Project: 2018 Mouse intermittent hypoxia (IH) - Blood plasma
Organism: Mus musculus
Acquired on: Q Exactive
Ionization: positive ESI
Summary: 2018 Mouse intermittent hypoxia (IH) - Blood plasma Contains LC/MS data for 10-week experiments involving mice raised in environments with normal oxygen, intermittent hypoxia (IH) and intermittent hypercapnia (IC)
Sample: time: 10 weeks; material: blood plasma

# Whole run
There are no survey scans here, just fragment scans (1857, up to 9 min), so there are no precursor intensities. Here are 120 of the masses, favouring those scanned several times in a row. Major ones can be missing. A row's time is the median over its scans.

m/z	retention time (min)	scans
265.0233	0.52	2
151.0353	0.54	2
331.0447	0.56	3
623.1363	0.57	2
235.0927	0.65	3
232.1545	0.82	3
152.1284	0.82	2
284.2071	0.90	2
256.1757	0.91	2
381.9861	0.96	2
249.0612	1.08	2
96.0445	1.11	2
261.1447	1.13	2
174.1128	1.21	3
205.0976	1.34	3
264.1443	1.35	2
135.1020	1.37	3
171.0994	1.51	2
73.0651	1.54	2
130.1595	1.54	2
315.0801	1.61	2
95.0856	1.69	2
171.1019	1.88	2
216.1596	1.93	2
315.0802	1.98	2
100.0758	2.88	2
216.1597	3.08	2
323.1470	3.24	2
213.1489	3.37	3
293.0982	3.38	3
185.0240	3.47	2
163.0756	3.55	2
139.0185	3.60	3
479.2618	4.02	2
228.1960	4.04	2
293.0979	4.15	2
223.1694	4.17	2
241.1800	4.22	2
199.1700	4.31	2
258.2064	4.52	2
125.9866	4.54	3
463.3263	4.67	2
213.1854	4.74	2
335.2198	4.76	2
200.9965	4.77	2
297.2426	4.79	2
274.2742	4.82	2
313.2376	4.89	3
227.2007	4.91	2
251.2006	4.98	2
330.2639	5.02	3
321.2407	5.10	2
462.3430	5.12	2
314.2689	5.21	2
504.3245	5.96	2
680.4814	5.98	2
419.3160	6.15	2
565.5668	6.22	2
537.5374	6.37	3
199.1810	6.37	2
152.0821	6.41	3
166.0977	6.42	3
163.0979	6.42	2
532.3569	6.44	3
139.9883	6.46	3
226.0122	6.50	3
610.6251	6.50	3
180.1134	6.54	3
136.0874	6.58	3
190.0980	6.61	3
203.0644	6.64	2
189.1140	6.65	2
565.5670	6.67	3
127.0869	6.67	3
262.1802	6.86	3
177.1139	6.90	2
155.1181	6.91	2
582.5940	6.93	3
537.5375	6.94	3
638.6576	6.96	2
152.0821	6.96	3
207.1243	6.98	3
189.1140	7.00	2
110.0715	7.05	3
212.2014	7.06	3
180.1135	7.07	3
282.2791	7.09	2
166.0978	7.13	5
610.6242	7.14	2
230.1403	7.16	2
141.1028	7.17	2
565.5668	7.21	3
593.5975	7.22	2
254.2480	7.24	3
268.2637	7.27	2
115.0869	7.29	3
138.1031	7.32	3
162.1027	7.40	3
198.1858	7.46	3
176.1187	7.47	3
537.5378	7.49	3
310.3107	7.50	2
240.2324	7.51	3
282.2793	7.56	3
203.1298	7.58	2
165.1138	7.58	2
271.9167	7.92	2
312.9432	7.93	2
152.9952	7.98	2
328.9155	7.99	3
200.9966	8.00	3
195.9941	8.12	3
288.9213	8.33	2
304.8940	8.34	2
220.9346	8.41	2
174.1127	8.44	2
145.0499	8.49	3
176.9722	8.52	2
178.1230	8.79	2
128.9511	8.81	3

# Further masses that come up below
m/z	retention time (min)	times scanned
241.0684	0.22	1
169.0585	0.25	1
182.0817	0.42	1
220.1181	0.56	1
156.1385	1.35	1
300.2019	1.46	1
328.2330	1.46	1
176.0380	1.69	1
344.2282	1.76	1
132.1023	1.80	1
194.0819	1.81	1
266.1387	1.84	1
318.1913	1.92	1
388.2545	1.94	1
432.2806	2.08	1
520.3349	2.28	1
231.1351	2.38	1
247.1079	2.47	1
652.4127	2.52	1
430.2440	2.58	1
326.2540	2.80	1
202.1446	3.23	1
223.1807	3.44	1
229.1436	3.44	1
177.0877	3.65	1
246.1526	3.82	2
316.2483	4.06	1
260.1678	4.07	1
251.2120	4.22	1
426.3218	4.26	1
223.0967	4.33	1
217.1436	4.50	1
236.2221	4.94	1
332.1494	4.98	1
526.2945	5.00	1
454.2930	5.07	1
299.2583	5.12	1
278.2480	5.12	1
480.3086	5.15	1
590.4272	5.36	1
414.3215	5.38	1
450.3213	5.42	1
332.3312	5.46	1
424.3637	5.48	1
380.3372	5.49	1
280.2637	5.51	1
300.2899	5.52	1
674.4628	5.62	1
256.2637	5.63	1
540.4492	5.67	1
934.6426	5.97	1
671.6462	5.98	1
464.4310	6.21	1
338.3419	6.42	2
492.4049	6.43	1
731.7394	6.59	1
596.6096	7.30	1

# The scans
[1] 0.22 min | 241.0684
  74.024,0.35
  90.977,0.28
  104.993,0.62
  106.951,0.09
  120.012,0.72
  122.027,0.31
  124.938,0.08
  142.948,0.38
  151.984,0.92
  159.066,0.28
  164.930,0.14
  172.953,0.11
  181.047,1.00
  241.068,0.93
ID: Tentatively triacetin, CC(=O)OCC(COC(C)=O)OC(C)=O (C9H14O6, [M+Na]+). Some main peaks are unassigned, so the spectrum may be mixed.

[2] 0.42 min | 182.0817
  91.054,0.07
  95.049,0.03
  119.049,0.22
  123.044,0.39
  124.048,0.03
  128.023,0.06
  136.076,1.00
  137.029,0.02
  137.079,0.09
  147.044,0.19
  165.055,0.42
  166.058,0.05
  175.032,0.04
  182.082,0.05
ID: Level 2: Tyrosine | C9H11NO3 | [M+H]+ | NC(Cc1ccc(O)cc1)C(=O)O.
Annotated peaks:
- 182.082: C9H12NO3+ (precursor)
- 165.055: C9H9O3+ (loss of NH3)
- 147.044: C9H7O2+ (loss of H2O + NH3)
- 136.076: C8H10NO+ (loss of CH2O2)
- 123.044: C7H7O2+ (loss of C2H5NO)
- 119.049: C8H7O+ (loss of CH5NO2)
- 95.049: C6H7O+ (loss of C3H5NO2)
- 91.054: C7H7+ (loss of C2H5NO3)

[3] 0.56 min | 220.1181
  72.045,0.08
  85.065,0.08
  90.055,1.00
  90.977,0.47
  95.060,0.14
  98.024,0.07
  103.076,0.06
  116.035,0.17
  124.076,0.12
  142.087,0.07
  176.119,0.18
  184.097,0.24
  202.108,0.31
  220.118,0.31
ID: Likely pantothenic acid, CC(C)(CO)C(O)C(=O)NCCC(=O)O (C9H17NO5, [M+H]+). Confidence 0.84.
Annotated peaks:
- 220.118: C9H18NO5+ (precursor)
- 202.108: C9H16NO4+ (loss of H2O)
- 184.097: C9H14NO3+ (loss of 2 H2O)
- 142.087: C7H12NO2+ (loss of C2H6O3)
- 124.076: C7H10NO+
- 116.035: C4H6NO3+ (piece *C(=O)NCCC(=O)O)
- 103.076: C5H11O2+ (piece *C(O)C(C)(C)CO)
- 98.024: C4H4NO2+
- 90.055: C3H8NO2+
- 85.065: C5H9O+
- 72.045: C3H6NO+
Ranked candidates for C9H17NO5 [M+H]+:
- pantothenic acid, CC(C)(CO)C(O)C(=O)NCCC(=O)O (0.84)
- other (0.16)

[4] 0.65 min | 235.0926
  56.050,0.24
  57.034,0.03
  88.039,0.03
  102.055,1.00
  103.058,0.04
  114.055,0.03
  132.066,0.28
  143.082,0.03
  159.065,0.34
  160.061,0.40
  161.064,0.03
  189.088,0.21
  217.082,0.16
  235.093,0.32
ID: Likely Ethylenediaminetriacetic acid, O=C(O)CNCCN(CC(=O)O)CC(=O)O (C8H14N2O6, [M+H]+). Confidence 0.70.
Annotated peaks:
- 235.093: C8H15N2O6+ (precursor)
- 217.082: C8H13N2O5+ (loss of H2O)
- 189.088: C7H13N2O4+ (loss of CH2O2)
- 160.061: C6H10NO4+ (piece *CCN(CC(=O)O)CC(=O)O)
- 159.065: C7H11O4+ (loss of CH4N2O2)
- 132.066: C5H10NO3+
- 102.055: C4H8NO2+ (piece *CCNCC(=O)O)
- 56.050: C3H6N+
Ranked candidates for C8H14N2O6 [M+H]+:
- Ethylenediaminetriacetic acid, O=C(O)CNCCN(CC(=O)O)CC(=O)O (0.70)
- other (0.30)

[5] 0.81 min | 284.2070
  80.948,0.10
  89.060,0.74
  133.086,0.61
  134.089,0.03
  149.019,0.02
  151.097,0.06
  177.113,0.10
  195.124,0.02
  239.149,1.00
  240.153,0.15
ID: Tentatively 3,6,9,12,15-Pentaoxaheptadecan-1-ol, CCOCCOCCOCCOCCOCCO (C12H26O6, [M+NH4]+). Confidence 0.55.
Annotated peaks:
- 239.149: C10H23O6+ (loss of C2H7N)
- 151.097: C6H15O4+
- 133.086: C6H13O3+
- 89.060: C4H9O2+
Ranked candidates for C12H26O6 [M+NH4]+:
- 3,6,9,12,15-Pentaoxaheptadecan-1-ol, CCOCCOCCOCCOCCOCCO (0.55)
- other (0.45)

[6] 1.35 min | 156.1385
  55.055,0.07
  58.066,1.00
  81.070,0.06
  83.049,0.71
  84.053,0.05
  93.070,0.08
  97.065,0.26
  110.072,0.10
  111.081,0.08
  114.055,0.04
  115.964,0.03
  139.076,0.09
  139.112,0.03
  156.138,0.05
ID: Tentatively Triacetonamine, CC1(C)CC(=O)CC(C)(C)N1 (C9H17NO, [M+H]+). Confidence 0.65.
Annotated peaks:
- 156.138: C9H18NO+ (precursor)
- 111.081: C7H11O+ (loss of C2H7N)
- 97.065: C6H9O+ (loss of C3H9N)
- 93.070: C7H9+
- 83.049: C5H7O+ (loss of C4H11N)
- 81.070: C6H9+ (loss of C3H9NO)
- 58.066: C3H8N+ (loss of C6H10O)
- 55.055: C4H7+
Ranked candidates for C9H17NO [M+H]+:
- Triacetonamine, CC1(C)CC(=O)CC(C)(C)N1 (0.65)
- 6-amino-2-methyloct-2-en-4-one, CCC(N)CC(=O)C=C(C)C (0.03)
- other (0.32)

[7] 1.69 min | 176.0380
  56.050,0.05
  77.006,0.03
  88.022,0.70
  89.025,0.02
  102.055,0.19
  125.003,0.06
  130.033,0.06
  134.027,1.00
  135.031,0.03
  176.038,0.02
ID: Likely CC(=O)N1CSCC1C(=O)O (C6H9NO3S, [M+H]+). Confidence 0.73. Likely class: Carboxylic acids and derivatives.
Annotated peaks:
- 176.038: C6H10NO3S+ (precursor)
- 134.027: C4H8NO2S+ (loss of C2H2O)
- 130.033: C5H8NOS+ (loss of CH2O2)
- 102.055: C4H8NO2+ (loss of C2H2OS)
- 88.022: C3H6NS+ (loss of C3H4O3)
- 56.050: C3H6N+
Ranked candidates for C6H9NO3S [M+H]+:
- CC(=O)N1CSCC1C(=O)O (0.73)
- other (0.27)

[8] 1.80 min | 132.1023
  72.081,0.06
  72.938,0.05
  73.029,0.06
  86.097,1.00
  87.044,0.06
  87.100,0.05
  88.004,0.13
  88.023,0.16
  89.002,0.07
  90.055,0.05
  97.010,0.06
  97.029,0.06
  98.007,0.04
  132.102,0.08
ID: [M+H]+ of C6H13NO2; a weak lead is Leucine, CC(C)CC(N)C(=O)O or something close to it. Confidence 0.65. Likely class: Carboxylic acids and derivatives.
Annotated peaks:
- 132.102: C6H14NO2+ (precursor)
- 90.055: C3H8NO2+ (loss of C3H6)
- 87.044: C4H7O2+ (loss of C2H7N)
- 86.097: C5H12N+ (loss of CH2O2)
- 73.029: C3H5O2+ (loss of C3H9N)
- 72.081: C4H10N+ (loss of C2H4O2)

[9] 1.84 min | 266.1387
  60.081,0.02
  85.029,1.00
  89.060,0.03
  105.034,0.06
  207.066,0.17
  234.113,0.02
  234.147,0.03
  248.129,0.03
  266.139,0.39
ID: [M]+ of Benzoyl-carnitine (C14H20NO4); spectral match. C[N+](C)(C)CC(CC(=O)O)OC(=O)c1ccccc1.
Annotated peaks:
- 266.139: C14H20NO4+ (precursor)
- 207.066: C11H11O4+ (piece *CC(CC(=O)O)OC(=O)c1ccccc1)
- 105.034: C7H5O+ benzoyl
- 85.029: C4H5O2+ acylcarnitine marker
- 60.081: C3H10N+ protonated trimethylamine

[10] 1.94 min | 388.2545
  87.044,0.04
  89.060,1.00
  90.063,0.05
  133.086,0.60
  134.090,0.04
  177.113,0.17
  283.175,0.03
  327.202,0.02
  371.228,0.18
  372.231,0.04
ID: Likely Octaethylene glycol, OCCOCCOCCOCCOCCOCCOCCOCCO (C16H34O9, [M+NH4]+). Confidence 0.90.
Annotated peaks:
- 371.228: C16H35O9+ (loss of NH3)
- 177.113: C8H17O4+ (piece *CCOCCOCCOCCO)
- 133.086: C6H13O3+ (piece *CCOCCOCCO)
- 89.060: C4H9O2+ (piece *CCOCCO)
Ranked candidates for C16H34O9 [M+NH4]+:
- Octaethylene glycol, OCCOCCOCCOCCOCCOCCOCCOCCO (0.90)
- other (0.10)

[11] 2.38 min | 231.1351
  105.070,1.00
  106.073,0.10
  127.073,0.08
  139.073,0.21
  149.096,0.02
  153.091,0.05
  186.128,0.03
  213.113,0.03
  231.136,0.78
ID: Tentatively 2-N-[(2-methylphenyl)methyl]-1,3,5-triazine-2,4,6-triamine, Cc1ccccc1CNc1nc(N)nc(N)n1 (C11H14N6, [M+H]+). Confidence 0.50.
Ranked candidates for C11H14N6 [M+H]+:
- 2-N-[(2-methylphenyl)methyl]-1,3,5-triazine-2,4,6-triamine, Cc1ccccc1CNc1nc(N)nc(N)n1 (0.50)
- 2-N-[(4-methylphenyl)methyl]-1,3,5-triazine-2,4,6-triamine, Cc1ccc(CNc2nc(N)nc(N)n2)cc1 (0.04)
- other (0.46)

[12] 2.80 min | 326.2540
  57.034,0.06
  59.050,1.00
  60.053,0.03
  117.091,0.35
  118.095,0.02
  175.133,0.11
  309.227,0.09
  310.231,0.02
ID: Likely PPG (5), CC(O)COC(C)COC(C)COC(C)COC(C)CO (C15H32O6, [M+NH4]+). Confidence 0.71.
Annotated peaks:
- 309.227: C15H33O6+ (loss of NH3)
- 175.133: C9H19O3+
- 117.091: C6H13O2+
- 59.050: C3H7O+
- 57.034: C3H5O+
Ranked candidates for C15H32O6 [M+NH4]+:
- PPG (5), CC(O)COC(C)COC(C)COC(C)COC(C)CO (0.71)
- OCCCOCCCOCCCOCCCOCCCO (0.09)
- CC(O)COCC(C)OC(C)COCC(C)OC(C)CO (0.03)
- other (0.17)

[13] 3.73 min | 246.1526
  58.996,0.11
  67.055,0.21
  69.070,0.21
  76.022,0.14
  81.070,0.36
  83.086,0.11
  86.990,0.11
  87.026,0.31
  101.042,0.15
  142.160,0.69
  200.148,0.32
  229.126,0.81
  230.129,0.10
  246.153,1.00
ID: Likely 2-octyl-1,3-thiazolidine-4-carboxylic acid, CCCCCCCCC1NC(C(=O)O)CS1 (C12H23NO2S, [M+H]+). Confidence 0.70.
Annotated peaks:
- 246.153: C12H24NO2S+ (precursor)
- 229.126: C12H21O2S+ (loss of NH3)
- 200.148: C11H22NS+ (loss of CH2O2)
- 142.160: C9H20N+
- 101.042: C5H9S+
- 87.026: C4H7S+
- 86.990: C3H3OS+
- 83.086: C6H11+
- 81.070: C6H9+
- 76.022: C2H6NS+
- 69.070: C5H9+
- 67.055: C5H7+
- 58.996: C2H3S+
Ranked candidates for C12H23NO2S [M+H]+:
- 2-octyl-1,3-thiazolidine-4-carboxylic acid, CCCCCCCCC1NC(C(=O)O)CS1 (0.70)
- other (0.30)

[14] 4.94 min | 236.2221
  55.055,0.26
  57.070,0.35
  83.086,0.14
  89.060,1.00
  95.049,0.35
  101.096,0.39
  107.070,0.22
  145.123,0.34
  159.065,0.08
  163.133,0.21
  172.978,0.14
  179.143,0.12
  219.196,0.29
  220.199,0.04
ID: Likely 1-[2-(2-butoxyethoxy)ethoxy]butane, CCCCOCCOCCOCCCC (C12H26O3, [M+NH4]+). Confidence 0.74.
Annotated peaks:
- 219.196: C12H27O3+ (loss of NH3)
- 163.133: C8H19O3+ (piece *OCCOCCOCCCC)
- 107.070: C4H11O3+
- 101.096: C6H13O+ (piece *CCOCCCC)
- 83.086: C6H11+
- 57.070: C4H9+ (piece *CCCC)
- 55.055: C4H7+
Ranked candidates for C12H26O3 [M+NH4]+:
- 1-[2-(2-butoxyethoxy)ethoxy]butane, CCCCOCCOCCOCCCC (0.74)
- other (0.26)

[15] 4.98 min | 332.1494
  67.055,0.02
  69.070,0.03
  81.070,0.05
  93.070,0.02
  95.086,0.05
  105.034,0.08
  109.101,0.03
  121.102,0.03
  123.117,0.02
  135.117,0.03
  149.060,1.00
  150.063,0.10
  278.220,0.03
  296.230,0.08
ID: Diethylene glycol dibenzoate, O=C(OCCOCCOC(=O)c1ccccc1)c1ccccc1; C18H18O5, [M+NH4]+. No standard was run. Confidence 0.93.
Annotated peaks:
- 149.060: C9H9O2+ (piece *CCOC(=O)c1ccccc1)
- 105.034: C7H5O+ benzoyl
- 95.086: C7H11+
- 81.070: C6H9+
Ranked candidates for C18H18O5 [M+NH4]+:
- Diethylene glycol dibenzoate, O=C(OCCOCCOC(=O)c1ccccc1)c1ccccc1 (0.93)
- other (0.07)

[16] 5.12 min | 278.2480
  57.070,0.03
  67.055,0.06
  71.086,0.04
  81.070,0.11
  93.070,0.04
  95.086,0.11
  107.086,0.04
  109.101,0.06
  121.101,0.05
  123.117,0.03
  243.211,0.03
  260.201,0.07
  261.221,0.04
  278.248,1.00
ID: Probably FA 18:3 amide, C18H31NO, as [M+H]+. Confidence 0.70.
Annotated peaks:
- 278.248: C18H32NO+ (precursor)
- 261.221: C18H29O+ (loss of NH3)
- 243.211: C18H27+ (loss of H2O + NH3)
- 123.117: C9H15+
- 121.101: C9H13+
- 109.101: C8H13+
- 107.086: C8H11+
- 95.086: C7H11+
- 93.070: C7H9+
- 81.070: C6H9+
- 71.086: C5H11+
- 67.055: C5H7+
- 57.070: C4H9+

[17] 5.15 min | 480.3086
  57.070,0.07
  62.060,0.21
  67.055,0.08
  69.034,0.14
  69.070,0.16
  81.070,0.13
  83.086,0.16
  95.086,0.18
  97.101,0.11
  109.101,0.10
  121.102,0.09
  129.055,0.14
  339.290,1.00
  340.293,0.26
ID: Fragments are those of a lysophosphatidylethanolamine. Mass fits LPE 18:1, C23H46NO7P, as [M+H]+. The chain is known only by its carbons and double bonds.
Annotated peaks:
- 339.290: C21H39O3+
- 129.055: C6H9O3+
- 121.102: C9H13+
- 109.101: C8H13+
- 97.101: C7H13+
- 95.086: C7H11+
- 83.086: C6H11+
- 81.070: C6H9+
- 69.070: C5H9+
- 69.034: C4H5O+
- 67.055: C5H7+
- 62.060: C2H8NO+
- 57.070: C4H9+

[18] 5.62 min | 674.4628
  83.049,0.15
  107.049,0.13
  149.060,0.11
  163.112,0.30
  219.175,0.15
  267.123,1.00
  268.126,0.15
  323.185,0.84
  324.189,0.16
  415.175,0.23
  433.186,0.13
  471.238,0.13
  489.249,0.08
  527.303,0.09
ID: Likely CC(C)(C)c1cc(CCC(=O)OCC(CO)(CO)COC(=O)CCc2cc(C(C)(C)C)c(O)c(C(C)(C)C)c2)cc(C(C)(C)C)c1O (C39H60O8, [M+NH4]+). Confidence 0.76.
Annotated peaks:
- 489.249: C27H37O8+
- 433.186: C23H29O8+
- 323.185: C18H27O5+
- 267.123: C14H19O5+
- 219.175: C15H23O+ (piece *Cc1cc(C(C)(C)C)c(O)c(C(C)(C)C)c1)
- 163.112: C11H15O+
- 149.060: C9H9O2+
- 107.049: C7H7O+ hydroxybenzyl
- 83.049: C5H7O+
Ranked candidates for C39H60O8 [M+NH4]+:
- CC(C)(C)c1cc(CCC(=O)OCC(CO)(CO)COC(=O)CCc2cc(C(C)(C)C)c(O)c(C(C)(C)C)c2)cc(C(C)(C)C)c1O (0.76)
- other (0.24)

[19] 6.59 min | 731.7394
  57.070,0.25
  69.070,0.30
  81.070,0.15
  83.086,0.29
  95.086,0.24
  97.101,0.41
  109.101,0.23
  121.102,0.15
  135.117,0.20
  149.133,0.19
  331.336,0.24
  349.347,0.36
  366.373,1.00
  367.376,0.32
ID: Tentatively the lipid FA 24:1 amide (C24H47NO, [2M+H]+). Another ion of the same compound would help confirm this. Confidence 0.86.
Annotated peaks:
- 366.373: C24H48NO+
- 349.347: C24H45O+
- 331.336: C24H43+
- 149.133: C11H17+
- 135.117: C10H15+
- 121.102: C9H13+
- 109.101: C8H13+
- 97.101: C7H13+
- 95.086: C7H11+
- 83.086: C6H11+
- 81.070: C6H9+
- 69.070: C5H9+
- 57.070: C4H9+

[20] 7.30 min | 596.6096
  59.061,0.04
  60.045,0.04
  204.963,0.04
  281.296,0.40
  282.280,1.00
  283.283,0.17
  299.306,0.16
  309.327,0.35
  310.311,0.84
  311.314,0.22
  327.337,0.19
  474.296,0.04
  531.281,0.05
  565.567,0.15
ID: [M+NH4]+ of C37H74N2O2; a weak lead is N-[2-(heptadecanoylamino)ethyl]octadecanamide, CCCCCCCCCCCCCCCCCC(=O)NCCNC(=O)CCCCCCCCCCCCCCCC or something close to it. Confidence 0.50.
Annotated peaks:
- 565.567: C36H73N2O2+ (loss of CH5N)
- 327.337: C20H43N2O+
- 310.311: C20H40NO+
- 309.327: C20H41N2+
- 299.306: C18H39N2O+
- 282.280: C18H36NO+
- 281.296: C18H37N2+

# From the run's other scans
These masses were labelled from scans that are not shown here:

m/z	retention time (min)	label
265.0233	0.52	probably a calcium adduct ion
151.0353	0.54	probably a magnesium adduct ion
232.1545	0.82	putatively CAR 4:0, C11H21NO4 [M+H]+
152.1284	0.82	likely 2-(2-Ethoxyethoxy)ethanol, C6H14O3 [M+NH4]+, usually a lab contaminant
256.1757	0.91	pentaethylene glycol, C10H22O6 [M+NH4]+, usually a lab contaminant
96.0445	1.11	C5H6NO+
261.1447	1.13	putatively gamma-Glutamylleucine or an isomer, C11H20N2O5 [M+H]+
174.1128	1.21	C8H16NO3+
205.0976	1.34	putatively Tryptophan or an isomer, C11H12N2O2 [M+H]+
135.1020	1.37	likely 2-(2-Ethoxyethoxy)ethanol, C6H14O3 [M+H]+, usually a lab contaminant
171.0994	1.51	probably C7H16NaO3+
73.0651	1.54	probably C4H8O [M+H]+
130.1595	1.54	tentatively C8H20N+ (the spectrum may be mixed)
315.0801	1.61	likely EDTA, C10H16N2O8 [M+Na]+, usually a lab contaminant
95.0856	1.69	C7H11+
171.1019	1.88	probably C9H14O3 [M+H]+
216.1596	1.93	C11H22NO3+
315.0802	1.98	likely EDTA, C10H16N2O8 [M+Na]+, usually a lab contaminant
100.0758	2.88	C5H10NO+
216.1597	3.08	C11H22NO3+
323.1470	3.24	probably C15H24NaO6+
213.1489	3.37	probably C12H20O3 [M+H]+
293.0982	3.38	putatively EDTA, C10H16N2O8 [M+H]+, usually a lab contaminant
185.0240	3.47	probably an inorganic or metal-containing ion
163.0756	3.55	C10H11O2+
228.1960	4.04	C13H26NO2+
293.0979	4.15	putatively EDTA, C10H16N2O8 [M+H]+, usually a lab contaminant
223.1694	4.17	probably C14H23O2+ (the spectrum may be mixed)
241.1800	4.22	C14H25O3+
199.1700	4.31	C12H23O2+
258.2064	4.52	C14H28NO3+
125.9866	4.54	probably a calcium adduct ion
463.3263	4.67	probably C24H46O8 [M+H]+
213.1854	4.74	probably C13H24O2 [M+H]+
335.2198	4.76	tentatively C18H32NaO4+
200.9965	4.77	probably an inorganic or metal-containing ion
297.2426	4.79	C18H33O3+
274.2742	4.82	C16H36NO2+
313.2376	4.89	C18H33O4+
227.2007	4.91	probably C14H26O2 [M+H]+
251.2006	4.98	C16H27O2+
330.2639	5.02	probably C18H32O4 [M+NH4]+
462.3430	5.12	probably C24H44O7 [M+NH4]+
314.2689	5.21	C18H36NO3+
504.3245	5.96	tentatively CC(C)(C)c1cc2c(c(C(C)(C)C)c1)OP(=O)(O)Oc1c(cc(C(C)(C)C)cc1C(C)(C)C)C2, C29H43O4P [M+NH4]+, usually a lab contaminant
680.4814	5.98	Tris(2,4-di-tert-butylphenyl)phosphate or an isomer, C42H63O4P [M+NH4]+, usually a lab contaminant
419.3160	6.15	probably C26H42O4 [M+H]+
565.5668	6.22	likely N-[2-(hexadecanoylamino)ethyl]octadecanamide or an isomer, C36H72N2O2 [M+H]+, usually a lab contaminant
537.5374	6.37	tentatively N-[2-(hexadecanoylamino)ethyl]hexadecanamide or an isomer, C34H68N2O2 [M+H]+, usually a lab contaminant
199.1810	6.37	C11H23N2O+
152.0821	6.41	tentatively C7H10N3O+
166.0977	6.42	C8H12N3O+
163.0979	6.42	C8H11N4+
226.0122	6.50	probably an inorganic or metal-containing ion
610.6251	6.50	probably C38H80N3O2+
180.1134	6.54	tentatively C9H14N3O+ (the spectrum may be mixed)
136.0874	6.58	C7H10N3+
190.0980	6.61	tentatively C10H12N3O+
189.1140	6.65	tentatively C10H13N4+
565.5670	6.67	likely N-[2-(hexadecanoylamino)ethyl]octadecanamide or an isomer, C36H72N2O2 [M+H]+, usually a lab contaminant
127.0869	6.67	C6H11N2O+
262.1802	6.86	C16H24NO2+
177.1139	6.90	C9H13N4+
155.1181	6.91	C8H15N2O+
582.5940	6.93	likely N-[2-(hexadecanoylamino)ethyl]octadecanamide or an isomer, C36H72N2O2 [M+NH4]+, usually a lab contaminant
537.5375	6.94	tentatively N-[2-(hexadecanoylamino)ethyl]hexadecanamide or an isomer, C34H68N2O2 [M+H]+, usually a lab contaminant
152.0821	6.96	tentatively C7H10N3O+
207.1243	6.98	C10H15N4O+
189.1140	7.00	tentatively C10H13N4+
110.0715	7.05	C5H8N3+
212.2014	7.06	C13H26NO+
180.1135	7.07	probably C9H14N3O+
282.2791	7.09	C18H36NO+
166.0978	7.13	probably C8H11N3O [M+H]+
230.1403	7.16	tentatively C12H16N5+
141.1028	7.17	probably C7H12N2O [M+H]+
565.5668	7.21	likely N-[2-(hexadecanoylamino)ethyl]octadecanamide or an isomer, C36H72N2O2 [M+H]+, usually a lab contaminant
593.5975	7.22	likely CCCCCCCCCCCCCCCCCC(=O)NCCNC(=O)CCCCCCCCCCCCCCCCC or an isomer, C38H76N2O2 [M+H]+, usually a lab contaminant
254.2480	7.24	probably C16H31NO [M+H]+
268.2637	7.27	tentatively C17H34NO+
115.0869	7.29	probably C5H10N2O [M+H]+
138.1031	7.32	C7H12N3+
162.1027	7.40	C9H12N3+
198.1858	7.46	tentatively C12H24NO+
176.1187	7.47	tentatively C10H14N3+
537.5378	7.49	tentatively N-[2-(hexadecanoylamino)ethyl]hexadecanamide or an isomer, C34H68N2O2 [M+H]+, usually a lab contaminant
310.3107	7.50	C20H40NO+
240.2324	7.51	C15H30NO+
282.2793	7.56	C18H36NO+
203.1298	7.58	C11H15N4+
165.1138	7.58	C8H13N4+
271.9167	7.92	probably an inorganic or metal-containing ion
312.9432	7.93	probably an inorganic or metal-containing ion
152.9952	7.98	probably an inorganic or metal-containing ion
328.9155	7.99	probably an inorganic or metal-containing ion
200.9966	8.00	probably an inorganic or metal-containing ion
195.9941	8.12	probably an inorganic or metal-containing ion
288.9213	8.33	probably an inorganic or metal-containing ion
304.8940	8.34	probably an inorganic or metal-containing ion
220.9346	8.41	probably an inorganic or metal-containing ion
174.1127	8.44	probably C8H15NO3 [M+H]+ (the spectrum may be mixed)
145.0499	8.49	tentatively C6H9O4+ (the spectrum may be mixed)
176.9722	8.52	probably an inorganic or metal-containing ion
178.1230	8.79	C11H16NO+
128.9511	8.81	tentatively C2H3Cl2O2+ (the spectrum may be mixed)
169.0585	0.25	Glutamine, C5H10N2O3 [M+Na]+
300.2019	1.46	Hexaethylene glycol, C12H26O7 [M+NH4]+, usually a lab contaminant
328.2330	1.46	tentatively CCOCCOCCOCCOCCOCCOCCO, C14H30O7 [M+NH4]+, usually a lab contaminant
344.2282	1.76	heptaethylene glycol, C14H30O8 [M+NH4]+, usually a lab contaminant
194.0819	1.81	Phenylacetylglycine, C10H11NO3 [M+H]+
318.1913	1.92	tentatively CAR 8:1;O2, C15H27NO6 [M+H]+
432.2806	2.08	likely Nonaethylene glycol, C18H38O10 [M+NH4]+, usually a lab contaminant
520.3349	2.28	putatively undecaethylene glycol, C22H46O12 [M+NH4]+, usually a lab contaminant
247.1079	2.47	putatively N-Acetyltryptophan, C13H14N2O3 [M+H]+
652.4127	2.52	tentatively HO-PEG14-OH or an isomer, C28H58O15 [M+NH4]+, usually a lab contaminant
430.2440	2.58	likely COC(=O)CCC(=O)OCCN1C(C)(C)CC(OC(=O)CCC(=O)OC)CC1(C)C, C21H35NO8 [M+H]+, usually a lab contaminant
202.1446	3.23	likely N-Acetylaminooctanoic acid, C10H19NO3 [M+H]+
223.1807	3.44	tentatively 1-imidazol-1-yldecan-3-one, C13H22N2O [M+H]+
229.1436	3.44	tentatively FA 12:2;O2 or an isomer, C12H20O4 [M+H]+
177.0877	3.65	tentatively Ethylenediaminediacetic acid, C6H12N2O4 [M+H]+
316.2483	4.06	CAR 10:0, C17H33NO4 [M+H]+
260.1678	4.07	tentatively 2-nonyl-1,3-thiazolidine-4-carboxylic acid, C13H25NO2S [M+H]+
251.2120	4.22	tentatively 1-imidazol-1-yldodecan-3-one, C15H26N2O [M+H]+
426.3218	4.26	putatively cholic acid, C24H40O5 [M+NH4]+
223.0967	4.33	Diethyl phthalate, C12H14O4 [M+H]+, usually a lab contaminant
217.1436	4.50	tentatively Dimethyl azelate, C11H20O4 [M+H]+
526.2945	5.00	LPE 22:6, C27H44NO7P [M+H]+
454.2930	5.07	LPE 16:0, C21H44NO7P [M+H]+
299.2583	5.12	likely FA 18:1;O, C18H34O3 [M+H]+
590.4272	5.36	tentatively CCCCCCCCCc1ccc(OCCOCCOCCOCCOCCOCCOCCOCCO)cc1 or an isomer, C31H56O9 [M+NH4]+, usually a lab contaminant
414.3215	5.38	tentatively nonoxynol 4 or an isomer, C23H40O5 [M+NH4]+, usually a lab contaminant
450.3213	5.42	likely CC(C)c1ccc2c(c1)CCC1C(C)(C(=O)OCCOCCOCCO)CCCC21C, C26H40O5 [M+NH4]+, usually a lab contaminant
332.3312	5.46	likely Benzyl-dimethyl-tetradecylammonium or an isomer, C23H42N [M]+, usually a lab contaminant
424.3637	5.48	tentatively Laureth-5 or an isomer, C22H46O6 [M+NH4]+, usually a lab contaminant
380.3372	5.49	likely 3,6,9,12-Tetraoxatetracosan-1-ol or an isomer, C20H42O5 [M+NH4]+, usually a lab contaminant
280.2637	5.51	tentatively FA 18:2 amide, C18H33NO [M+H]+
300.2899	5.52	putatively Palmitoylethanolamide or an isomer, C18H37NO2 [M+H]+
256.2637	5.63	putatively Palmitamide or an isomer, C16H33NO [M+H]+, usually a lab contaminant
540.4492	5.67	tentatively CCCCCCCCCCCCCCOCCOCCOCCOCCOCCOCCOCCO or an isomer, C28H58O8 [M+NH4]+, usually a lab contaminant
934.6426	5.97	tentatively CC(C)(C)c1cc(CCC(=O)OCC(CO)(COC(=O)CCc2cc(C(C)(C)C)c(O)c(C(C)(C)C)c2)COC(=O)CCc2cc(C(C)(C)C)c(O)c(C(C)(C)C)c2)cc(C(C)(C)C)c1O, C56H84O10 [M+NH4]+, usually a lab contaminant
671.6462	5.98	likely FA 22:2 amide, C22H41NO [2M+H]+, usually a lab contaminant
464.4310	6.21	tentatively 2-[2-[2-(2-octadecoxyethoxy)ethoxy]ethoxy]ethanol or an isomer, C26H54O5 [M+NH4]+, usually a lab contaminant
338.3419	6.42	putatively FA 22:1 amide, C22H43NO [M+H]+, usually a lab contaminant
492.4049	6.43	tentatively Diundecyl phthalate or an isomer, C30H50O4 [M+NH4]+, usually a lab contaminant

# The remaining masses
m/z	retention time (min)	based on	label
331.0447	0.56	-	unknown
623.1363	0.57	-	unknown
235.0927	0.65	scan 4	likely Ethylenediaminetriacetic acid, C8H14N2O6 [M+H]+
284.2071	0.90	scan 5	tentatively 3,6,9,12,15-Pentaoxaheptadecan-1-ol, C12H26O6 [M+NH4]+, usually a lab contaminant
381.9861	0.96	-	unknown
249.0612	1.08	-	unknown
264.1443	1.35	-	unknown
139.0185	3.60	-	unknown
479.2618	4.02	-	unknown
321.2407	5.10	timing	probably [M+Na]+ of the molecule that gives 299.2583 (likely FA 18:1;O)
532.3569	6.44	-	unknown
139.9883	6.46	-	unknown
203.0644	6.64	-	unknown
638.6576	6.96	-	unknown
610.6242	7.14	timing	probably [M+NH4]+ of the molecule that gives 593.5975 (C38H76N2O2), usually a lab contaminant
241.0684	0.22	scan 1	tentatively triacetin, C9H14O6 [M+Na]+ (the spectrum may be mixed)
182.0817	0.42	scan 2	putatively Tyrosine, C9H11NO3 [M+H]+
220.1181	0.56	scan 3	likely pantothenic acid, C9H17NO5 [M+H]+
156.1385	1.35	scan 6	tentatively Triacetonamine, C9H17NO [M+H]+, usually a lab contaminant
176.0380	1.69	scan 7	likely CC(=O)N1CSCC1C(=O)O, C6H9NO3S [M+H]+
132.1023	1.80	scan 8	tentatively Leucine or an isomer, C6H13NO2 [M+H]+
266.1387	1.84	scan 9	putatively Benzoyl-carnitine, C14H20NO4 [M]+
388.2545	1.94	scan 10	likely Octaethylene glycol, C16H34O9 [M+NH4]+, usually a lab contaminant
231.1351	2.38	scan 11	tentatively 2-N-[(2-methylphenyl)methyl]-1,3,5-triazine-2,4,6-triamine, C11H14N6 [M+H]+
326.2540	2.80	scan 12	likely PPG (5), C15H32O6 [M+NH4]+, usually a lab contaminant
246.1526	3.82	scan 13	likely 2-octyl-1,3-thiazolidine-4-carboxylic acid, C12H23NO2S [M+H]+
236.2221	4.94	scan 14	likely 1-[2-(2-butoxyethoxy)ethoxy]butane, C12H26O3 [M+NH4]+, usually a lab contaminant
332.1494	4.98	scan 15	Diethylene glycol dibenzoate, C18H18O5 [M+NH4]+, usually a lab contaminant
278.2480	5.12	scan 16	likely FA 18:3 amide, C18H31NO [M+H]+
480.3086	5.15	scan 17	LPE 18:1, C23H46NO7P [M+H]+
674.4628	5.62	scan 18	likely CC(C)(C)c1cc(CCC(=O)OCC(CO)(CO)COC(=O)CCc2cc(C(C)(C)C)c(O)c(C(C)(C)C)c2)cc(C(C)(C)C)c1O, C39H60O8 [M+NH4]+, usually a lab contaminant
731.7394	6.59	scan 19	tentatively FA 24:1 amide, C24H47NO [2M+H]+, usually a lab contaminant
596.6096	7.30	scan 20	tentatively N-[2-(heptadecanoylamino)ethyl]octadecanamide or an isomer, C37H74N2O2 [M+NH4]+, usually a lab contaminant

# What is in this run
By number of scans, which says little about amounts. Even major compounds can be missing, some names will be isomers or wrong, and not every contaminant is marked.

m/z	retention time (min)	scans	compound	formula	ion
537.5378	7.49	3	tentatively N-[2-(hexadecanoylamino)ethyl]hexadecanamide or an isomer, usually a lab contaminant	C34H68N2O2	[M+H]+
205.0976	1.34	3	putatively Tryptophan or an isomer	C11H12N2O2	[M+H]+
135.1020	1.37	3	likely 2-(2-Ethoxyethoxy)ethanol, usually a lab contaminant	C6H14O3	[M+H]+
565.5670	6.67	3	likely N-[2-(hexadecanoylamino)ethyl]octadecanamide or an isomer, usually a lab contaminant	C36H72N2O2	[M+H]+
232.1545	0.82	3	putatively CAR 4:0	C11H21NO4	[M+H]+
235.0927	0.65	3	likely Ethylenediaminetriacetic acid	C8H14N2O6	[M+H]+
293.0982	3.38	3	putatively EDTA, usually a lab contaminant	C10H16N2O8	[M+H]+
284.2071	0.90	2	tentatively 3,6,9,12,15-Pentaoxaheptadecan-1-ol, usually a lab contaminant	C12H26O6	[M+NH4]+
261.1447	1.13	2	putatively gamma-Glutamylleucine or an isomer	C11H20N2O5	[M+H]+
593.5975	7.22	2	likely CCCCCCCCCCCCCCCCCC(=O)NCCNC(=O)CCCCCCCCCCCCCCCCC or an isomer, usually a lab contaminant	C38H76N2O2	[M+H]+
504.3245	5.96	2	tentatively CC(C)(C)c1cc2c(c(C(C)(C)C)c1)OP(=O)(O)Oc1c(cc(C(C)(C)C)cc1C(C)(C)C)C2, usually a lab contaminant	C29H43O4P	[M+NH4]+
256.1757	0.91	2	pentaethylene glycol, usually a lab contaminant	C10H22O6	[M+NH4]+
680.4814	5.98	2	Tris(2,4-di-tert-butylphenyl)phosphate or an isomer, usually a lab contaminant	C42H63O4P	[M+NH4]+
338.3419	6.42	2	putatively FA 22:1 amide, usually a lab contaminant	C22H43NO	[M+H]+
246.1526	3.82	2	likely 2-octyl-1,3-thiazolidine-4-carboxylic acid	C12H23NO2S	[M+H]+
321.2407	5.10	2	likely FA 18:1;O	C18H34O3	probably [M+Na]+
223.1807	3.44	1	tentatively 1-imidazol-1-yldecan-3-one	C13H22N2O	[M+H]+
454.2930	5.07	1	LPE 16:0	C21H44NO7P	[M+H]+
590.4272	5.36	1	tentatively CCCCCCCCCc1ccc(OCCOCCOCCOCCOCCOCCOCCOCCO)cc1 or an isomer, usually a lab contaminant	C31H56O9	[M+NH4]+
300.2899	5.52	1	putatively Palmitoylethanolamide or an isomer	C18H37NO2	[M+H]+
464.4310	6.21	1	tentatively 2-[2-[2-(2-octadecoxyethoxy)ethoxy]ethoxy]ethanol or an isomer, usually a lab contaminant	C26H54O5	[M+NH4]+
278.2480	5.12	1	likely FA 18:3 amide	C18H31NO	[M+H]+
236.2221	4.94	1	likely 1-[2-(2-butoxyethoxy)ethoxy]butane, usually a lab contaminant	C12H26O3	[M+NH4]+
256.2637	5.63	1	putatively Palmitamide or an isomer, usually a lab contaminant	C16H33NO	[M+H]+
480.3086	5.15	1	LPE 18:1	C23H46NO7P	[M+H]+
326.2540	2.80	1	likely PPG (5), usually a lab contaminant	C15H32O6	[M+NH4]+
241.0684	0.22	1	tentatively triacetin (the spectrum may be mixed)	C9H14O6	[M+Na]+
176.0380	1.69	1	likely CC(=O)N1CSCC1C(=O)O	C6H9NO3S	[M+H]+
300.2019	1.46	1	Hexaethylene glycol, usually a lab contaminant	C12H26O7	[M+NH4]+
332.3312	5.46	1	likely Benzyl-dimethyl-tetradecylammonium or an isomer, usually a lab contaminant	C23H42N	[M]+
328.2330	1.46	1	tentatively CCOCCOCCOCCOCCOCCOCCO, usually a lab contaminant	C14H30O7	[M+NH4]+
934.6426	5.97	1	tentatively CC(C)(C)c1cc(CCC(=O)OCC(CO)(COC(=O)CCc2cc(C(C)(C)C)c(O)c(C(C)(C)C)c2)COC(=O)CCc2cc(C(C)(C)C)c(O)c(C(C)(C)C)c2)cc(C(C)(C)C)c1O, usually a lab contaminant	C56H84O10	[M+NH4]+
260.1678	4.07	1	tentatively 2-nonyl-1,3-thiazolidine-4-carboxylic acid	C13H25NO2S	[M+H]+
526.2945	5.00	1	LPE 22:6	C27H44NO7P	[M+H]+
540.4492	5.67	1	tentatively CCCCCCCCCCCCCCOCCOCCOCCOCCOCCOCCOCCO or an isomer, usually a lab contaminant	C28H58O8	[M+NH4]+
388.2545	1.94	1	likely Octaethylene glycol, usually a lab contaminant	C16H34O9	[M+NH4]+
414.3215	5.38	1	tentatively nonoxynol 4 or an isomer, usually a lab contaminant	C23H40O5	[M+NH4]+
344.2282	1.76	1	heptaethylene glycol, usually a lab contaminant	C14H30O8	[M+NH4]+
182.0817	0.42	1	putatively Tyrosine	C9H11NO3	[M+H]+
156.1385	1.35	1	tentatively Triacetonamine, usually a lab contaminant	C9H17NO	[M+H]+
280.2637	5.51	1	tentatively FA 18:2 amide	C18H33NO	[M+H]+
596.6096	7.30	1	tentatively N-[2-(heptadecanoylamino)ethyl]octadecanamide or an isomer, usually a lab contaminant	C37H74N2O2	[M+NH4]+
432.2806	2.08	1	likely Nonaethylene glycol, usually a lab contaminant	C18H38O10	[M+NH4]+
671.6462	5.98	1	likely FA 22:2 amide, usually a lab contaminant	C22H41NO	[2M+H]+
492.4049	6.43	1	tentatively Diundecyl phthalate or an isomer, usually a lab contaminant	C30H50O4	[M+NH4]+
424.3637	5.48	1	tentatively Laureth-5 or an isomer, usually a lab contaminant	C22H46O6	[M+NH4]+
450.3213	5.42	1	likely CC(C)c1ccc2c(c1)CCC1C(C)(C(=O)OCCOCCOCCO)CCCC21C, usually a lab contaminant	C26H40O5	[M+NH4]+
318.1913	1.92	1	tentatively CAR 8:1;O2	C15H27NO6	[M+H]+
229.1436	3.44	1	tentatively FA 12:2;O2 or an isomer	C12H20O4	[M+H]+
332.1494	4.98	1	Diethylene glycol dibenzoate, usually a lab contaminant	C18H18O5	[M+NH4]+
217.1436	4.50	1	tentatively Dimethyl azelate	C11H20O4	[M+H]+
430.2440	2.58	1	likely COC(=O)CCC(=O)OCCN1C(C)(C)CC(OC(=O)CCC(=O)OC)CC1(C)C, usually a lab contaminant	C21H35NO8	[M+H]+
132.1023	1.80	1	tentatively Leucine or an isomer	C6H13NO2	[M+H]+
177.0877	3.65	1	tentatively Ethylenediaminediacetic acid	C6H12N2O4	[M+H]+
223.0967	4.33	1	Diethyl phthalate, usually a lab contaminant	C12H14O4	[M+H]+
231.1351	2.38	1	tentatively 2-N-[(2-methylphenyl)methyl]-1,3,5-triazine-2,4,6-triamine	C11H14N6	[M+H]+
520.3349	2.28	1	putatively undecaethylene glycol, usually a lab contaminant	C22H46O12	[M+NH4]+
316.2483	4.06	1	CAR 10:0	C17H33NO4	[M+H]+
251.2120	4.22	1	tentatively 1-imidazol-1-yldodecan-3-one	C15H26N2O	[M+H]+
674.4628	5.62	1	likely CC(C)(C)c1cc(CCC(=O)OCC(CO)(CO)COC(=O)CCc2cc(C(C)(C)C)c(O)c(C(C)(C)C)c2)cc(C(C)(C)C)c1O, usually a lab contaminant	C39H60O8	[M+NH4]+
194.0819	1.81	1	Phenylacetylglycine	C10H11NO3	[M+H]+
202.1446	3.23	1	likely N-Acetylaminooctanoic acid	C10H19NO3	[M+H]+
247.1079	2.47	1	putatively N-Acetyltryptophan	C13H14N2O3	[M+H]+
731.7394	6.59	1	tentatively FA 24:1 amide, usually a lab contaminant	C24H47NO	[2M+H]+
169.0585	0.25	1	Glutamine	C5H10N2O3	[M+Na]+
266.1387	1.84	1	putatively Benzoyl-carnitine	C14H20NO4	[M]+
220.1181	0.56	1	likely pantothenic acid	C9H17NO5	[M+H]+
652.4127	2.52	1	tentatively HO-PEG14-OH or an isomer, usually a lab contaminant	C28H58O15	[M+NH4]+
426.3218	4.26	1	putatively cholic acid	C24H40O5	[M+NH4]+
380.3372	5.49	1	likely 3,6,9,12-Tetraoxatetracosan-1-ol or an isomer, usually a lab contaminant	C20H42O5	[M+NH4]+